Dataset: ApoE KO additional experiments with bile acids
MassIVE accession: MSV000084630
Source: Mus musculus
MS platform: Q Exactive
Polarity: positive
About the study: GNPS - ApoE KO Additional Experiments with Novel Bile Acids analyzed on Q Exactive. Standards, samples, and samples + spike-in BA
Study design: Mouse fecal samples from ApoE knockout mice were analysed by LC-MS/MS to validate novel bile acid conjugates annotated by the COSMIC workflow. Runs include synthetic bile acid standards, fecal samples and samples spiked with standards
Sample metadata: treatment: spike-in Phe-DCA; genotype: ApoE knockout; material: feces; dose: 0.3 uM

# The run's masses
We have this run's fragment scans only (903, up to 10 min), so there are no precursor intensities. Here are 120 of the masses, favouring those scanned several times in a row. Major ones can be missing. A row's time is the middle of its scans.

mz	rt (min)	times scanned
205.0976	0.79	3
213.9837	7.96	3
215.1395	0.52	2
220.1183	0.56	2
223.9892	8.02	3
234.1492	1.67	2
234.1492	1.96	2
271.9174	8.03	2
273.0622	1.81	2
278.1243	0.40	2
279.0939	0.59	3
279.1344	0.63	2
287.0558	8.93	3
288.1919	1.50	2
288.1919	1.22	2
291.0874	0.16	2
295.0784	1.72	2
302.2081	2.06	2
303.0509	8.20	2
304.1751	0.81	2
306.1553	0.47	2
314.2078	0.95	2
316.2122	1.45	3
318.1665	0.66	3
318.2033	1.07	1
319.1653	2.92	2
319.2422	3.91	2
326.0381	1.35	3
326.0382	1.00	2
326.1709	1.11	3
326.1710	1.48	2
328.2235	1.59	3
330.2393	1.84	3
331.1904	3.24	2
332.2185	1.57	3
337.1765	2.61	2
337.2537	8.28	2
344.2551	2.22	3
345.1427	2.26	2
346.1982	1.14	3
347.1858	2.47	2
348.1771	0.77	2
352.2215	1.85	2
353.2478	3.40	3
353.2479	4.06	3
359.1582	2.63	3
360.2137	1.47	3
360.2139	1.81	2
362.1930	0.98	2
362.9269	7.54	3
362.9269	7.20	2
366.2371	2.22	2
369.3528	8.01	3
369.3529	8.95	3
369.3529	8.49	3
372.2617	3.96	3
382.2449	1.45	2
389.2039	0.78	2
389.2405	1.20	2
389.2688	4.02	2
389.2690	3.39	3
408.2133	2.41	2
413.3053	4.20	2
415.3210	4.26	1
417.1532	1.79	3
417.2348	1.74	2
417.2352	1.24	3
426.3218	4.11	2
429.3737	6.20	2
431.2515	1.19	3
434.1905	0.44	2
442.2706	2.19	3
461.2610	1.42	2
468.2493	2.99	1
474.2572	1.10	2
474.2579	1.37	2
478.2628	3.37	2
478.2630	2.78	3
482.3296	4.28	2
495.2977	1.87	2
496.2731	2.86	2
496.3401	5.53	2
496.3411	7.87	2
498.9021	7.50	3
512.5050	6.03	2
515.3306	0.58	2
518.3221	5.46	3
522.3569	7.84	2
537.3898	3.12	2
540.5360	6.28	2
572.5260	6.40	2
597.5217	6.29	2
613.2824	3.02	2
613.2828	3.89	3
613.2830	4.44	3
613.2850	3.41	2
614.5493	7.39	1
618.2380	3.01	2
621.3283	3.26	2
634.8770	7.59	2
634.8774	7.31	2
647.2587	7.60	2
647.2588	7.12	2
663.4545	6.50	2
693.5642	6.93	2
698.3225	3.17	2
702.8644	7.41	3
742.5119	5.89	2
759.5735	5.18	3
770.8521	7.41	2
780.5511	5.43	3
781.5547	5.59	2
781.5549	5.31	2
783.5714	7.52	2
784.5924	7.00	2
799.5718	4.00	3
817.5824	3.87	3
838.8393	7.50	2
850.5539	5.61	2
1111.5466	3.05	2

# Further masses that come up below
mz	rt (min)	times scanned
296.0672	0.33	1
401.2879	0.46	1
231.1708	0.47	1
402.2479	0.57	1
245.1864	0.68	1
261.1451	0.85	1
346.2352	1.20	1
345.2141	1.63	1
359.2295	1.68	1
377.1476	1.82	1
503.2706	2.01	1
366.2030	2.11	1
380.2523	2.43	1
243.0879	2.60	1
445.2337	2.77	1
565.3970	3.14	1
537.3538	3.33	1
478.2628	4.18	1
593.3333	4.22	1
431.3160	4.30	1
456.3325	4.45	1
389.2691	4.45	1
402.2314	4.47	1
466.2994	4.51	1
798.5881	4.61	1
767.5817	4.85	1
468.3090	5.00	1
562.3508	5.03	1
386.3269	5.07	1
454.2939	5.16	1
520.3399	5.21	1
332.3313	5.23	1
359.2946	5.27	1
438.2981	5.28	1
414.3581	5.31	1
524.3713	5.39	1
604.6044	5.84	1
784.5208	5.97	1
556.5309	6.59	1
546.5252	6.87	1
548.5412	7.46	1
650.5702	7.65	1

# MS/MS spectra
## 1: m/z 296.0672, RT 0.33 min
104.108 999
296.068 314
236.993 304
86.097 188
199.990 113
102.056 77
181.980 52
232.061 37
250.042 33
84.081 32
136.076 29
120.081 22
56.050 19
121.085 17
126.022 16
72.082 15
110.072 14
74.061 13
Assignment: [M+K]+ of C8H20NO6P: Glycero-3-phosphocholine, C[N+](C)(C)CCOP(=O)([O-])OCC(O)CO. Estimated probability 0.93. Likely class: Glycerophospholipids.
Annotated peaks:
  296.068: precursor
  236.993: C5H11KO6P+ from *CCOP(=O)([O-])OCC(O)CO
  104.108: C5H14NO+ choline
  102.056: C4H8NO2+
  86.097: C5H12N+
Candidates for C8H20NO6P [M+K]+, with the chance of each:
  Glycero-3-phosphocholine, C[N+](C)(C)CCOP(=O)([O-])OCC(O)CO: 0.93
  other: 0.07

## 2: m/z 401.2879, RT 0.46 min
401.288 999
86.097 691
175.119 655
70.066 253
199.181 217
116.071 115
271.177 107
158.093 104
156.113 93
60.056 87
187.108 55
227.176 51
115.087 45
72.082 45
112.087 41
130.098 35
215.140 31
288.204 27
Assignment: isoleucylleucylarginine, CCC(C)C(N)C(=O)NC(CC(C)C)C(=O)NC(CCCN=C(N)N)C(=O)O or a close isomer (C18H36N6O4, [M+H]+). Estimated probability 0.97. Likely class: Polypeptides.
Annotated peaks:
  401.288: precursor
  271.177: C12H23N4O3+
  227.176: C12H23N2O2+
  215.140: C10H19N2O3+
  199.181: C11H23N2O+
  187.108: C8H15N2O3+
  175.119: C6H15N4O2+
  158.093: C6H12N3O2+
  156.113: C7H14N3O+
  130.098: C5H12N3O+
  116.071: C5H10NO2+
  115.087: C5H11N2O+
  112.087: C5H10N3+
  86.097: C5H12N+
  72.082: C4H10N+
  70.066: C4H8N+

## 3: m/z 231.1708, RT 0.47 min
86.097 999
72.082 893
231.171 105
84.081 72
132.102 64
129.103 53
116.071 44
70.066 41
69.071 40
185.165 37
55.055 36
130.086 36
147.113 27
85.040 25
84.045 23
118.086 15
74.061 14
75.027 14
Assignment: [M+H]+ of C11H22N2O3; a weak lead is ValylIsoleucine, CCC(C)C(NC(=O)C(N)C(C)C)C(=O)O or something close to it. Estimated probability 0.54. Likely class: Carboxylic acids and derivatives.
Annotated peaks:
  231.171: precursor
  132.102: C6H14NO2+
  129.103: C6H13N2O+
  116.071: C5H10NO2+
  86.097: C5H12N+
  84.081: C5H10N+
  72.082: C4H10N+
  70.066: C4H8N+
  69.071: C5H9+

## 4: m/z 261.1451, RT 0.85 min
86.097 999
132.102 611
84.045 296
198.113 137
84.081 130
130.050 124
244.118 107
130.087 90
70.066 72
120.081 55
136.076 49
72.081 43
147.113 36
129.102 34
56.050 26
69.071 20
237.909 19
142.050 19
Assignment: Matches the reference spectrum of gamma-Glutamylleucine. Formula C11H20N2O5, ion [M+H]+, structure CC(C)CC(NC(=O)CCC(N)C(=O)O)C(=O)O. A positional isomer or stereoisomer could give the same spectrum. (Organic acids and derivatives > Carboxylic acids and derivatives).
Annotated peaks:
  244.118: C11H18NO5+
  198.113: C10H16NO3+
  142.050: C6H8NO3+
  132.102: C6H14NO2+
  130.050: C5H8NO3+
  86.097: C5H12N+
  84.045: C4H6NO+
  56.050: C3H6N+

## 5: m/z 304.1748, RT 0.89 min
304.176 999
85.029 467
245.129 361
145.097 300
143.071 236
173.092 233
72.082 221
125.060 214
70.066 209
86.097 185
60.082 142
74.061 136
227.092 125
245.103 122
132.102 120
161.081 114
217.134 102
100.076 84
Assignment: CAR 7:1;O2, C14H25NO6, [M+H]+; acylcarnitine by its class-specific fragments. The places of the oxygens and of any double bond are not determined.
Annotated peaks:
  304.176: precursor
  245.103: C11H17O6+
  227.092: C11H15O5+
  161.081: C7H13O4+
  143.071: C7H11O3+
  132.102: C6H14NO2+
  125.060: C7H9O2+
  100.076: C5H10NO+
  86.097: C5H12N+
  85.029: C4H5O2+
  74.061: C3H8NO+
  72.082: C4H10N+
  70.066: C4H8N+
  60.082: C3H10N+

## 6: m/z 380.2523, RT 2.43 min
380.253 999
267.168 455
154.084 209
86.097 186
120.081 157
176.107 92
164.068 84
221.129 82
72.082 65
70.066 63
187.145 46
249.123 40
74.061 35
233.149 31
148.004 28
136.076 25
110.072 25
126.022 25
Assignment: [M+Na]+ of C18H35N3O4; a weak lead is Leu-Leu-Ile, CCC(C)C(NC(=O)C(CC(C)C)NC(=O)C(N)CC(C)C)C(=O)O or something close to it. This ion alone may not settle the call. Estimated probability 0.51.
Annotated peaks:
  380.253: precursor
  267.168: C12H24N2NaO3+
  233.149: C10H21N2O4+
  187.145: C9H19N2O2+
  176.107: C11H14NO+
  164.068: C7H11NNaO2+
  154.084: C6H13NNaO2+
  136.076: C8H10NO+
  120.081: C8H10N+
  110.072: C5H8N3+
  86.097: C5H12N+
  74.061: C3H8NO+
  72.082: C4H10N+
  70.066: C4H8N+

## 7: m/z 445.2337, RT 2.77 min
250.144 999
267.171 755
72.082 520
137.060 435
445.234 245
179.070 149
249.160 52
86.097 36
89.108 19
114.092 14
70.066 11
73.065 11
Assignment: Tentatively JBIR-94, COc1cc(CCC(=O)NCCCCNC(=O)CCc2ccc(O)c(OC)c2)ccc1O (C24H32N2O6, [M+H]+). Estimated probability 0.70. Likely class: Phenols.
Annotated peaks:
  445.234: precursor
  267.171: C14H23N2O3+
  250.144: C14H20NO3+
  249.160: C14H21N2O2+
  179.070: C10H11O3+
  137.060: C8H9O2+
  72.082: C4H10N+
Candidates for C24H32N2O6 [M+H]+, with the chance of each:
  JBIR-94, COc1cc(CCC(=O)NCCCCNC(=O)CCc2ccc(O)c(OC)c2)ccc1O: 0.70
  other: 0.30

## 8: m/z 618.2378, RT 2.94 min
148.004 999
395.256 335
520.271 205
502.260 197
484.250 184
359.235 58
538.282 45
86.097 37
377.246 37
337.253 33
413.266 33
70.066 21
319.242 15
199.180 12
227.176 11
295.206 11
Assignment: [M+Na]+ of C26H45NO10S2; a weak lead is 3-Sulfocholyltaurine, CC(CCC(=O)NCCS(=O)(=O)O)C1CCC2C3C(O)CC4CC(OS(=O)(=O)O)CCC4(C)C3CC(O)C12C or something close to it. Estimated probability 0.52. Likely class: Steroids and steroid derivatives.
Annotated peaks:
  538.282: C26H45NNaO7S+
  520.271: C26H43NNaO6S+
  502.260: C25H42O8S+•
  484.250: C25H40O7S+•
Candidates for C26H45NO10S2 [M+Na]+, with the chance of each:
  3-Sulfocholyltaurine, CC(CCC(=O)NCCS(=O)(=O)O)C1CCC2C3C(O)CC4CC(OS(=O)(=O)O)CCC4(C)C3CC(O)C12C: 0.14
  CC(CCC(=O)NCCS(=O)(=O)O)C1CCC2C3C(OS(=O)(=O)O)CC4CC(O)CCC4(C)C3CC(O)C12C: 0.09
  CC(CCC(=O)NCCS(=O)(=O)O)C1CCC2C3C(OS(=O)(=O)O)C(O)C4CC(O)CCC4(C)C3CCC12C: 0.07
  other: 0.70

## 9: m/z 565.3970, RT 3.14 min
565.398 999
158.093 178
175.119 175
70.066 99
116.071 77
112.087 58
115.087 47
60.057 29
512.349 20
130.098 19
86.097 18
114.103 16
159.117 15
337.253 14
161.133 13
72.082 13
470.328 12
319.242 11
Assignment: Formula C30H52N4O6, ion [M+H]+. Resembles Arg-CA (CC(CCC(=O)NC(CCCN=C(N)N)C(=O)O)C1CCC2C3C(O)CC4CC(O)CCC4(C)C3CC(O)C12C) but not peak for peak; possibly an isomer. Could also be Arg-gMCA (CC(CCC(=O)NC(CCCNC(=N)N)C(=O)O)C1CCC2C3C(O)C(O)C4CC(O)CCC4(C)C3CCC12C).
Annotated peaks:
  565.398: precursor
  175.119: C6H15N4O2+
  161.133: C12H17+
  159.117: C12H15+
  158.093: C6H12N3O2+
  130.098: C5H12N3O+
  116.071: C5H10NO2+
  115.087: C5H11N2O+
  114.103: C5H12N3+
  112.087: C5H10N3+
  72.082: C4H10N+
  70.066: C4H8N+

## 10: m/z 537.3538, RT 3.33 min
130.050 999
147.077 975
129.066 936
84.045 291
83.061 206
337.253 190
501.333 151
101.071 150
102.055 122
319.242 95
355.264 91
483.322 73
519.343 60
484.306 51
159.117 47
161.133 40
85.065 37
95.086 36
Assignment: C29H48N2O7, seen as [M+H]+. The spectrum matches Gln-CA, CC(CCC(=O)NC(CCC(N)=O)C(=O)O)C1CCC2C3C(O)CC4CC(O)CCC4(C)C3CC(O)C12C (MSI level 2). The isomer Gln-aMCA (CC(CCC(=O)NC(CCC(N)=O)C(=O)O)C1CCC2C3C(O)C(O)C4CC(O)CCC4(C)C3CCC12C) fits about as well.
Annotated peaks:
  519.343: C29H47N2O6+
  501.333: C29H45N2O5+
  484.306: C29H42NO5+
  483.322: C29H43N2O4+
  355.264: C24H35O2+
  161.133: C12H17+
  159.117: C12H15+
  147.077: C5H11N2O3+
  130.050: C5H8NO3+
  129.066: C5H9N2O2+
  102.055: C4H8NO2+
  101.071: C4H9N2O+
  95.086: C7H11+
  84.045: C4H6NO+
  83.061: C4H7N2+

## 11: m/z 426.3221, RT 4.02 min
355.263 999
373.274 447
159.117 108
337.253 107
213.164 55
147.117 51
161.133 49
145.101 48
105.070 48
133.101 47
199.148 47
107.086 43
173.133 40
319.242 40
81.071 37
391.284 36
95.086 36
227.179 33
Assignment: [M+NH4]+ of C24H40O5, probably Muricholic acid, CC(CCC(=O)O)C1CCC2C3C(O)C(O)C4CC(O)CCC4(C)C3CCC12C. Estimated probability 0.72. Likely class: Steroids and steroid derivatives.
Annotated peaks:
  373.274: C24H37O3+
  355.263: C24H35O2+
  337.253: C24H33O+
  213.164: C16H21+
  199.148: C15H19+
  173.133: C13H17+
  161.133: C12H17+
  159.117: C12H15+
  147.117: C11H15+
  145.101: C11H13+
  133.101: C10H13+
  107.086: C8H11+
  105.070: C8H9+
Candidates for C24H40O5 [M+NH4]+, with the chance of each:
  Muricholic acid, CC(CCC(=O)O)C1CCC2C3C(O)C(O)C4CC(O)CCC4(C)C3CCC12C: 0.72
  CC(CCC(=O)O)C1CCC2C3C(O)CC4CC(O)CCC4(C)C3C(O)CC12C: 0.05
  other: 0.23

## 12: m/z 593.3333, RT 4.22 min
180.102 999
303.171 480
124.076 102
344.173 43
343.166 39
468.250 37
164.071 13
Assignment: [M+H]+ of C33H44N4O6, probably Urobilinogen, CCC1=C(C)C(Cc2[nH]c(Cc3[nH]c(CC4NC(=O)C(C)=C4CC)c(C)c3CCC(=O)O)c(CCC(=O)O)c2C)NC1=O. Estimated probability 0.71. Likely class: Tetrapyrroles and derivatives.
Annotated peaks:
  303.171: C17H23N2O3+
  180.102: C10H14NO2+
  124.076: C7H10NO+
Candidates for C33H44N4O6 [M+H]+, with the chance of each:
  Urobilinogen, CCC1=C(C)C(Cc2[nH]c(Cc3[nH]c(CC4NC(=O)C(C)=C4CC)c(C)c3CCC(=O)O)c(CCC(=O)O)c2C)NC1=O: 0.71
  CCC1=C(C)C(Cc2[nH]c(Cc3[nH]c(CC4NC(=O)C(CC)=C4C)c(C)c3CCC(=O)O)c(CCC(=O)O)c2C)NC1=O: 0.06
  other: 0.23

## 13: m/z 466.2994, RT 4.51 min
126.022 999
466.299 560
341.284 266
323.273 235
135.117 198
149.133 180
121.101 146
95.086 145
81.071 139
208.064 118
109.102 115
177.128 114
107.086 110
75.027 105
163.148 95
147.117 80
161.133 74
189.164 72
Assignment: Level 2: Taurolithocholic acid | C26H45NO5S | [M+H-H2O]+ | CC(CCC(=O)NCCS(=O)(=O)O)C1CCC2C3CCC4CC(O)CCC4(C)C3CCC12C Stereochemistry is not determined. Belongs to Lipids and lipid-like molecules > Steroids and steroid derivatives.
Annotated peaks:
  466.299: precursor
  341.284: C24H37O+
  323.273: C24H35+
  208.064: C7H14NO4S+ from *C(C)CCC(=O)NCCS(=O)(=O)O
  189.164: C14H21+
  177.128: C12H17O+
  163.148: C12H19+
  161.133: C12H17+
  149.133: C11H17+
  147.117: C11H15+
  135.117: C10H15+
  126.022: C2H8NO3S+
  121.101: C9H13+
  109.102: C8H13+
  107.086: C8H11+
  95.086: C7H11+
  81.071: C6H9+

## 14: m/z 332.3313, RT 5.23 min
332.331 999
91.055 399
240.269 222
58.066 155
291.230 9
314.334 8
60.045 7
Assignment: Benzyl-dimethyl-tetradecylammonium, CCCCCCCCCCCCCC[N+](C)(C)Cc1ccccc1 or a close isomer (C23H42N, [M]+). Estimated probability 0.97. Likely class: Benzene and substituted derivatives.
Annotated peaks:
  332.331: precursor
  240.269: C16H34N+
  91.055: C7H7+
  58.066: C3H8N+

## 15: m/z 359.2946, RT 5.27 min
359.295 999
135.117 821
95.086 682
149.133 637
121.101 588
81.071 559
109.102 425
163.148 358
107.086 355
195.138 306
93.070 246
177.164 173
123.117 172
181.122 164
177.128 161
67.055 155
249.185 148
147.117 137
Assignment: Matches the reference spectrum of Lithocholic acid. Formula C24H40O3, ion [M+H-H2O]+, structure CC(CCC(=O)O)C1CCC2C3CCC4CC(O)CCC4(C)C3CCC12C. Compound class: Steroids and steroid derivatives.
Annotated peaks:
  359.295: precursor
  249.185: C16H25O2+
  195.138: C12H19O2+
  181.122: C11H17O2+
  177.164: C13H21+
  177.128: C12H17O+
  163.148: C12H19+
  149.133: C11H17+
  147.117: C11H15+
  135.117: C10H15+
  123.117: C9H15+
  121.101: C9H13+
  109.102: C8H13+
  107.086: C8H11+
  95.086: C7H11+
  93.070: C7H9+
  81.071: C6H9+
  67.055: C5H7+

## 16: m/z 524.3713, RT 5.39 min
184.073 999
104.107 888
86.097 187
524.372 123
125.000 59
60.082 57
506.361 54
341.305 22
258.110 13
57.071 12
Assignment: Fragments are those of a lysophosphatidylcholine. Mass fits LPC 18:0, C26H54NO7P, as [M+H]+. Branching and the place of the chain on the backbone are not determined.
Annotated peaks:
  524.372: precursor
  506.361: C26H53NO6P+
  184.073: C5H15NO4P+
  125.000: C2H6O4P+
  104.107: C5H14NO+
  86.097: C5H12N+
  60.082: C3H10N+

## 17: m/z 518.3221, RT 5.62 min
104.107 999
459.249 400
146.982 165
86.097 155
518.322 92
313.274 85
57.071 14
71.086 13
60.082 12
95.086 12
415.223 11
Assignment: [M+Na]+ of LPC 16:0, C24H50NO7P; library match, given at the level the spectrum supports. Class: lysophosphatidylcholine.
Annotated peaks:
  518.322: precursor
  459.249: C21H41NaO7P+
  415.223: C19H37NaO6P+
  313.274: C19H37O3+
  146.982: C2H5NaO4P+
  104.107: C5H14NO+
  95.086: C7H11+
  86.097: C5H12N+

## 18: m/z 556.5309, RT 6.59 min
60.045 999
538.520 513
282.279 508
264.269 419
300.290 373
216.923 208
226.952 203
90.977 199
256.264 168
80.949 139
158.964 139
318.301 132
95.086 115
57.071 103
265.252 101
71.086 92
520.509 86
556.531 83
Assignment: Tentatively the lipid Cer 34:0;O3 (C34H69NO4, [M+H]+). Estimated probability 0.69.
Annotated peaks:
  556.531: precursor
  538.520: C34H68NO3+
  520.509: C34H66NO2+
  318.301: C18H40NO3+
  300.290: C18H38NO2+
  282.279: C18H36NO+
  265.252: C18H33O+
  264.269: C18H34N+
  256.264: C16H34NO+
  95.086: C7H11+
  71.086: C5H11+
  60.045: C2H6NO+
  57.071: C4H9+

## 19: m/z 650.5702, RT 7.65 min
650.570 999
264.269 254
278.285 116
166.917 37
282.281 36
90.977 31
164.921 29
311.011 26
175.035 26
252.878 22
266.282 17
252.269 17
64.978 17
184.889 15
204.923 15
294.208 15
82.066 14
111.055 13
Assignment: Tentatively the lipid Cer 38:0;O4 (C38H77NO5, [M+Na]+). This ion alone may not settle the call. Estimated probability 0.55.
Annotated peaks:
  650.570: precursor
  282.281: C18H36NO+
  278.285: C19H36N+
  264.269: C18H34N+
  252.269: C17H34N+

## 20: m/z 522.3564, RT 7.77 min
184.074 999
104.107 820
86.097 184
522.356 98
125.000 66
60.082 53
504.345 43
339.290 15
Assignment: LPC 18:1, C26H52NO7P, [M+H]+; lysophosphatidylcholine by its class-specific fragments.
Annotated peaks:
  522.356: precursor
  504.345: C26H51NO6P+
  184.074: C5H15NO4P+
  125.000: C2H6O4P+
  104.107: C5H14NO+
  86.097: C5H12N+
  60.082: C3H10N+

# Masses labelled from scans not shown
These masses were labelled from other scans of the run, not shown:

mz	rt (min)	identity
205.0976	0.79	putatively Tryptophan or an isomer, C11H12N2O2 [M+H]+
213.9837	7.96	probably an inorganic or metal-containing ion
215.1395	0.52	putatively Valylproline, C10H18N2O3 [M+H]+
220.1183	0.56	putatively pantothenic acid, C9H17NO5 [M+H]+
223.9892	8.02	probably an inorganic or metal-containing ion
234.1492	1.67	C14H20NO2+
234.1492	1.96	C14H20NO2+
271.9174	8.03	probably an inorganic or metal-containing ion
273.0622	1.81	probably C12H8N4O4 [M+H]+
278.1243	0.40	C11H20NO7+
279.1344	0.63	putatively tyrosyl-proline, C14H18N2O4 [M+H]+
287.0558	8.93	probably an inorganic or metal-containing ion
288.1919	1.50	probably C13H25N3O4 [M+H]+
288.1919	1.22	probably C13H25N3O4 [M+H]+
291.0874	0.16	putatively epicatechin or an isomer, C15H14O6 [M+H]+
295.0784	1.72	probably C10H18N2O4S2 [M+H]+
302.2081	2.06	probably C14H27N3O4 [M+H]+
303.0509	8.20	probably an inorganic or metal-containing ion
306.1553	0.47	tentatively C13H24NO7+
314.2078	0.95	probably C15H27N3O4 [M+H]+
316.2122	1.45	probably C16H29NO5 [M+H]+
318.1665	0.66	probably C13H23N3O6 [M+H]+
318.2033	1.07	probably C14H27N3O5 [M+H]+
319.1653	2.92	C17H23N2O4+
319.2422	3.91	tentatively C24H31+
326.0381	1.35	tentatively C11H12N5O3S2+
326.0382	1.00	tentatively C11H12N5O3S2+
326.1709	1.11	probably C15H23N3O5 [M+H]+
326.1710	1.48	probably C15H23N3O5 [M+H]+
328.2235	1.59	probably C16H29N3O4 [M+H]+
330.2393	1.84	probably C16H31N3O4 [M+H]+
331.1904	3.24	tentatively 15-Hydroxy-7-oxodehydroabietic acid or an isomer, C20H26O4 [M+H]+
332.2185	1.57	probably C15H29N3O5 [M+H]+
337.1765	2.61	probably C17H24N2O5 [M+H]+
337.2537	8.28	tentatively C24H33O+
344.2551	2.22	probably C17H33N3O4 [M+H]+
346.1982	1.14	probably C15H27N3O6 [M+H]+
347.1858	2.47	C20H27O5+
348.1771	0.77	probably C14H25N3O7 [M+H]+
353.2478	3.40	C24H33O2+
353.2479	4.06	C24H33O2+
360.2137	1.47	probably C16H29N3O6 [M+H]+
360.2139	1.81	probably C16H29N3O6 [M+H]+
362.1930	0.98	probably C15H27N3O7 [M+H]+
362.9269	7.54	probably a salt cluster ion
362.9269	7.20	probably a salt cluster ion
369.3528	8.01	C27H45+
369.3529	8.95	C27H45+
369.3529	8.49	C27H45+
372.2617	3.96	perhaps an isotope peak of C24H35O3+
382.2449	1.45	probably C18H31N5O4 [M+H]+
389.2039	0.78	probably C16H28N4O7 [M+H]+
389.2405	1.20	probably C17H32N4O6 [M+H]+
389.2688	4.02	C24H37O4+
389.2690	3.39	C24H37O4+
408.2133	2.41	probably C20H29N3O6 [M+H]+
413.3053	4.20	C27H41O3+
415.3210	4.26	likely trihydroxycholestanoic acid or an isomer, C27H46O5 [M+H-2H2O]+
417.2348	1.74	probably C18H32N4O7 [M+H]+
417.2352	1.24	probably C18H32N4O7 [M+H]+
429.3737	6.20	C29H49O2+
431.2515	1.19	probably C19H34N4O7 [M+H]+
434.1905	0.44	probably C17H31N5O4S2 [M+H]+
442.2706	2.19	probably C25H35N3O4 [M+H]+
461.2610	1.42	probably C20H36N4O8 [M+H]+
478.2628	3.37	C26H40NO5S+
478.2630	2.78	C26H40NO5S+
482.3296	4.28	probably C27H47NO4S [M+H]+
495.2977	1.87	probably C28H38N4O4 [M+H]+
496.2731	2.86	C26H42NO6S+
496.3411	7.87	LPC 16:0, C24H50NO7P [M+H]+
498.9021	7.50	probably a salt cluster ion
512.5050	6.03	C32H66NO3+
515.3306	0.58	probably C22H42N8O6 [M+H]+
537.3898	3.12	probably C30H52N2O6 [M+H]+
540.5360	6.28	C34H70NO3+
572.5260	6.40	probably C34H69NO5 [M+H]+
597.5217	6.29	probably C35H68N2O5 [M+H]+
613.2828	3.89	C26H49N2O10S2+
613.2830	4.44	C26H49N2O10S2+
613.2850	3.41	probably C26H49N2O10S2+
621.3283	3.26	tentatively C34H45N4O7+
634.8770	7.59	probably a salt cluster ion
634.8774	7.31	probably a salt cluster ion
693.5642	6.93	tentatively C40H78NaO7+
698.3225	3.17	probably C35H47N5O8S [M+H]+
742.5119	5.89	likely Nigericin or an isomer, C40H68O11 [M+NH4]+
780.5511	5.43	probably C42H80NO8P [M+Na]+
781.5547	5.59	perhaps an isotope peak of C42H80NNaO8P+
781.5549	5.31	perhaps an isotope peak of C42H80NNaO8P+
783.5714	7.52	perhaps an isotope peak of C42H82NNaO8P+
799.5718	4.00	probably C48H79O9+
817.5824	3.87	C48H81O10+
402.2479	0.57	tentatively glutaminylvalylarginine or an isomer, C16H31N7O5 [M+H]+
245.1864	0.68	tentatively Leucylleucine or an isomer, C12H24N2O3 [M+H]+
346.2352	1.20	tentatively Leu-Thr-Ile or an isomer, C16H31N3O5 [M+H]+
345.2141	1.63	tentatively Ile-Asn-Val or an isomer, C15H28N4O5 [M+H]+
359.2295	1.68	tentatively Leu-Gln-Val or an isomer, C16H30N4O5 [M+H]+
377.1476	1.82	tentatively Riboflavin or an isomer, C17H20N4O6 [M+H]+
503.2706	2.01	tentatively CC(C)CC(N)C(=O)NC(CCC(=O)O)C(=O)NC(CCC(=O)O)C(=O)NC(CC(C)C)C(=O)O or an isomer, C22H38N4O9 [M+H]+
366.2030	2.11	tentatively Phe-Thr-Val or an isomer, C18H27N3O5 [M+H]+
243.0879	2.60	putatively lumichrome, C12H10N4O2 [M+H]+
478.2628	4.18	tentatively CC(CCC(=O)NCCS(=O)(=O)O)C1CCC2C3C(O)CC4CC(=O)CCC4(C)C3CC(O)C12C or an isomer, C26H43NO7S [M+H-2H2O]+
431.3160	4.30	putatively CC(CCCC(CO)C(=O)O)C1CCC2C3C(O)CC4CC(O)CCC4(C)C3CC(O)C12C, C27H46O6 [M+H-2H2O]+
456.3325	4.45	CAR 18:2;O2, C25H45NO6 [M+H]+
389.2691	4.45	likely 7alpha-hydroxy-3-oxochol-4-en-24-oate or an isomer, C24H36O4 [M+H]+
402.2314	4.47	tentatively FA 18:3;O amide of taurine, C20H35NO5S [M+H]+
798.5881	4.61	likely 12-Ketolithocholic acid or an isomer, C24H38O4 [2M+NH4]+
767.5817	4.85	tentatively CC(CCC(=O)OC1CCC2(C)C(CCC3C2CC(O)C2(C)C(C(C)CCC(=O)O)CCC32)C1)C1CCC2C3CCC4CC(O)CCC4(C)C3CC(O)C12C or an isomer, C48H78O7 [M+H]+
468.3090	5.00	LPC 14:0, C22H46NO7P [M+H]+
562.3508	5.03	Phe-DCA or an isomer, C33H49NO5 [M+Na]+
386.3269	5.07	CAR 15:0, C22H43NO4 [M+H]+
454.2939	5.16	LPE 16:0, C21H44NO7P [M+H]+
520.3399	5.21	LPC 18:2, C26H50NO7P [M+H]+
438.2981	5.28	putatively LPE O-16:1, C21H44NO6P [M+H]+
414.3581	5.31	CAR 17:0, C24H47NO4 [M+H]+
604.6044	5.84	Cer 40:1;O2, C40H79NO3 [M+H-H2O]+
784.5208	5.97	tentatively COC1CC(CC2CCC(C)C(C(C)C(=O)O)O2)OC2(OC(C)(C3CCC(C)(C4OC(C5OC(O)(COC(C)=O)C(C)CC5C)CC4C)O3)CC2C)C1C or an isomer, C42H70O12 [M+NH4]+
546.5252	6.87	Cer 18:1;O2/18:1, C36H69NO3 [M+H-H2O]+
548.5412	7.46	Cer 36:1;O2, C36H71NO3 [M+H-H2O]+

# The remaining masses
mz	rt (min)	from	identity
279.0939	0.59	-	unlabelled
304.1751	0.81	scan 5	CAR 7:1;O2, C14H25NO6 [M+H]+
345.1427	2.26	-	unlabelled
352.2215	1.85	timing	probably [M+Na]+ of the molecule that gives 330.2393 (C16H31N3O4)
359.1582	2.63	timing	probably [M+Na]+ of the molecule that gives 337.1765 (C17H24N2O5)
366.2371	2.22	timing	probably [M+Na]+ of the molecule that gives 344.2551 (C17H33N3O4)
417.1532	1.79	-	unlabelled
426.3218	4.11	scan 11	likely Muricholic acid, C24H40O5 [M+NH4]+
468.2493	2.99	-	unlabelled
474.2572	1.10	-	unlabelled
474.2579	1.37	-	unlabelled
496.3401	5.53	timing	probably [M+H]+ of the molecule that gives 518.3221 (putatively LPC 16:0)
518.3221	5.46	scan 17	putatively LPC 16:0, C24H50NO7P [M+Na]+
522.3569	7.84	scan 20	LPC 18:1, C26H52NO7P [M+H]+
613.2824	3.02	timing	probably [M+NH4]+ of the molecule that gives 618.2380 (tentatively 3-Sulfocholyltaurine or an isomer)
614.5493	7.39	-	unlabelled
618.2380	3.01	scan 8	tentatively 3-Sulfocholyltaurine or an isomer, C26H45NO10S2 [M+Na]+
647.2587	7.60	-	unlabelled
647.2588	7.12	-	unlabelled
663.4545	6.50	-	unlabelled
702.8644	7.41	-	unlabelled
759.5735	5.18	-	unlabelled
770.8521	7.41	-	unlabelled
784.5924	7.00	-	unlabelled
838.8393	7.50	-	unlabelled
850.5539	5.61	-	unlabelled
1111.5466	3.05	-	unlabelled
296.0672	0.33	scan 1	Glycero-3-phosphocholine, C8H20NO6P [M+K]+
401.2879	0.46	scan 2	isoleucylleucylarginine or an isomer, C18H36N6O4 [M+H]+
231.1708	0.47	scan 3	tentatively ValylIsoleucine or an isomer, C11H22N2O3 [M+H]+
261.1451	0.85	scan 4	putatively gamma-Glutamylleucine or an isomer, C11H20N2O5 [M+H]+
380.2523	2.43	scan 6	tentatively Leu-Leu-Ile or an isomer, C18H35N3O4 [M+Na]+
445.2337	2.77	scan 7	tentatively JBIR-94, C24H32N2O6 [M+H]+
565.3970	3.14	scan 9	tentatively Arg-CA or an isomer, C30H52N4O6 [M+H]+
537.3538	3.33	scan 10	putatively Gln-CA or an isomer, C29H48N2O7 [M+H]+
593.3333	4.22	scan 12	likely Urobilinogen, C33H44N4O6 [M+H]+
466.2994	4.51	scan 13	putatively Taurolithocholic acid, C26H45NO5S [M+H-H2O]+
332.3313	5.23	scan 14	Benzyl-dimethyl-tetradecylammonium or an isomer, C23H42N [M]+, usually a lab contaminant
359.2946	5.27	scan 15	putatively Lithocholic acid, C24H40O3 [M+H-H2O]+
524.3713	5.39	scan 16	LPC 18:0, C26H54NO7P [M+H]+
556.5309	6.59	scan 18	tentatively Cer 34:0;O3, C34H69NO4 [M+H]+
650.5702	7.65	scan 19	tentatively Cer 38:0;O4, C38H77NO5 [M+Na]+

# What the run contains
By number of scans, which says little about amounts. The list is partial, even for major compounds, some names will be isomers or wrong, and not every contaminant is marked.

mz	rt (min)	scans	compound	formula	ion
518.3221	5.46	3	putatively LPC 16:0	C24H50NO7P	[M+Na]+
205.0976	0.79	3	putatively Tryptophan or an isomer	C11H12N2O2	[M+H]+
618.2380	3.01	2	tentatively 3-Sulfocholyltaurine or an isomer	C26H45NO10S2	[M+Na]+
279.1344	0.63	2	putatively tyrosyl-proline	C14H18N2O4	[M+H]+
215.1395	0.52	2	putatively Valylproline	C10H18N2O3	[M+H]+
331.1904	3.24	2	tentatively 15-Hydroxy-7-oxodehydroabietic acid or an isomer	C20H26O4	[M+H]+
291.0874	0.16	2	putatively epicatechin or an isomer	C15H14O6	[M+H]+
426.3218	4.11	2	likely Muricholic acid	C24H40O5	[M+NH4]+
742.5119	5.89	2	likely Nigericin or an isomer	C40H68O11	[M+NH4]+
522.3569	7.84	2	LPC 18:1	C26H52NO7P	[M+H]+
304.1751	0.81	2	CAR 7:1;O2	C14H25NO6	[M+H]+
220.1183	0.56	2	putatively pantothenic acid	C9H17NO5	[M+H]+
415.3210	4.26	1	likely trihydroxycholestanoic acid or an isomer	C27H46O5	[M+H-2H2O]+
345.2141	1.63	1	tentatively Ile-Asn-Val or an isomer	C15H28N4O5	[M+H]+
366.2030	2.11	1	tentatively Phe-Thr-Val or an isomer	C18H27N3O5	[M+H]+
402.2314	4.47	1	tentatively FA 18:3;O amide of taurine	C20H35NO5S	[M+H]+
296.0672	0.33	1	Glycero-3-phosphocholine	C8H20NO6P	[M+K]+
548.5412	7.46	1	Cer 36:1;O2	C36H71NO3	[M+H-H2O]+
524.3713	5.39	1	LPC 18:0	C26H54NO7P	[M+H]+
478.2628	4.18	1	tentatively CC(CCC(=O)NCCS(=O)(=O)O)C1CCC2C3C(O)CC4CC(=O)CCC4(C)C3CC(O)C12C or an isomer	C26H43NO7S	[M+H-2H2O]+
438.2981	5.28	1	putatively LPE O-16:1	C21H44NO6P	[M+H]+
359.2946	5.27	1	putatively Lithocholic acid	C24H40O3	[M+H-H2O]+
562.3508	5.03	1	Phe-DCA or an isomer	C33H49NO5	[M+Na]+
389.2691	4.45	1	likely 7alpha-hydroxy-3-oxochol-4-en-24-oate or an isomer	C24H36O4	[M+H]+
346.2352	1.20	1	tentatively Leu-Thr-Ile or an isomer	C16H31N3O5	[M+H]+
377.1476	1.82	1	tentatively Riboflavin or an isomer	C17H20N4O6	[M+H]+
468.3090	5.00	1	LPC 14:0	C22H46NO7P	[M+H]+
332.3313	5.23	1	Benzyl-dimethyl-tetradecylammonium or an isomer, usually a lab contaminant	C23H42N	[M]+
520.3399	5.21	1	LPC 18:2	C26H50NO7P	[M+H]+
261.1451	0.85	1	putatively gamma-Glutamylleucine or an isomer	C11H20N2O5	[M+H]+
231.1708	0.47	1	tentatively ValylIsoleucine or an isomer	C11H22N2O3	[M+H]+
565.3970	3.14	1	tentatively Arg-CA or an isomer	C30H52N4O6	[M+H]+
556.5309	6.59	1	tentatively Cer 34:0;O3	C34H69NO4	[M+H]+
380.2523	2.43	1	tentatively Leu-Leu-Ile or an isomer	C18H35N3O4	[M+Na]+
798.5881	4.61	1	likely 12-Ketolithocholic acid or an isomer	C24H38O4	[2M+NH4]+
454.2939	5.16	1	LPE 16:0	C21H44NO7P	[M+H]+
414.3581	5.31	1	CAR 17:0	C24H47NO4	[M+H]+
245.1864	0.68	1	tentatively Leucylleucine or an isomer	C12H24N2O3	[M+H]+
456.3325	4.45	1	CAR 18:2;O2	C25H45NO6	[M+H]+
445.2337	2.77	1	tentatively JBIR-94	C24H32N2O6	[M+H]+
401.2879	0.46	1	isoleucylleucylarginine or an isomer	C18H36N6O4	[M+H]+
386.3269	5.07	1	CAR 15:0	C22H43NO4	[M+H]+
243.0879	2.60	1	putatively lumichrome	C12H10N4O2	[M+H]+
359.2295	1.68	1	tentatively Leu-Gln-Val or an isomer	C16H30N4O5	[M+H]+
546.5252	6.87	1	Cer 18:1;O2/18:1	C36H69NO3	[M+H-H2O]+
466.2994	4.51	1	putatively Taurolithocholic acid	C26H45NO5S	[M+H-H2O]+
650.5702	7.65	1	tentatively Cer 38:0;O4	C38H77NO5	[M+Na]+
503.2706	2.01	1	tentatively CC(C)CC(N)C(=O)NC(CCC(=O)O)C(=O)NC(CCC(=O)O)C(=O)NC(CC(C)C)C(=O)O or an isomer	C22H38N4O9	[M+H]+
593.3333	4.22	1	likely Urobilinogen	C33H44N4O6	[M+H]+
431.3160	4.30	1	putatively CC(CCCC(CO)C(=O)O)C1CCC2C3C(O)CC4CC(O)CCC4(C)C3CC(O)C12C	C27H46O6	[M+H-2H2O]+
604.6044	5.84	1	Cer 40:1;O2	C40H79NO3	[M+H-H2O]+
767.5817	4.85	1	tentatively CC(CCC(=O)OC1CCC2(C)C(CCC3C2CC(O)C2(C)C(C(C)CCC(=O)O)CCC32)C1)C1CCC2C3CCC4CC(O)CCC4(C)C3CC(O)C12C or an isomer	C48H78O7	[M+H]+
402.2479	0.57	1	tentatively glutaminylvalylarginine or an isomer	C16H31N7O5	[M+H]+
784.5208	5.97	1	tentatively COC1CC(CC2CCC(C)C(C(C)C(=O)O)O2)OC2(OC(C)(C3CCC(C)(C4OC(C5OC(O)(COC(C)=O)C(C)CC5C)CC4C)O3)CC2C)C1C or an isomer	C42H70O12	[M+NH4]+
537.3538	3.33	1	putatively Gln-CA or an isomer	C29H48N2O7	[M+H]+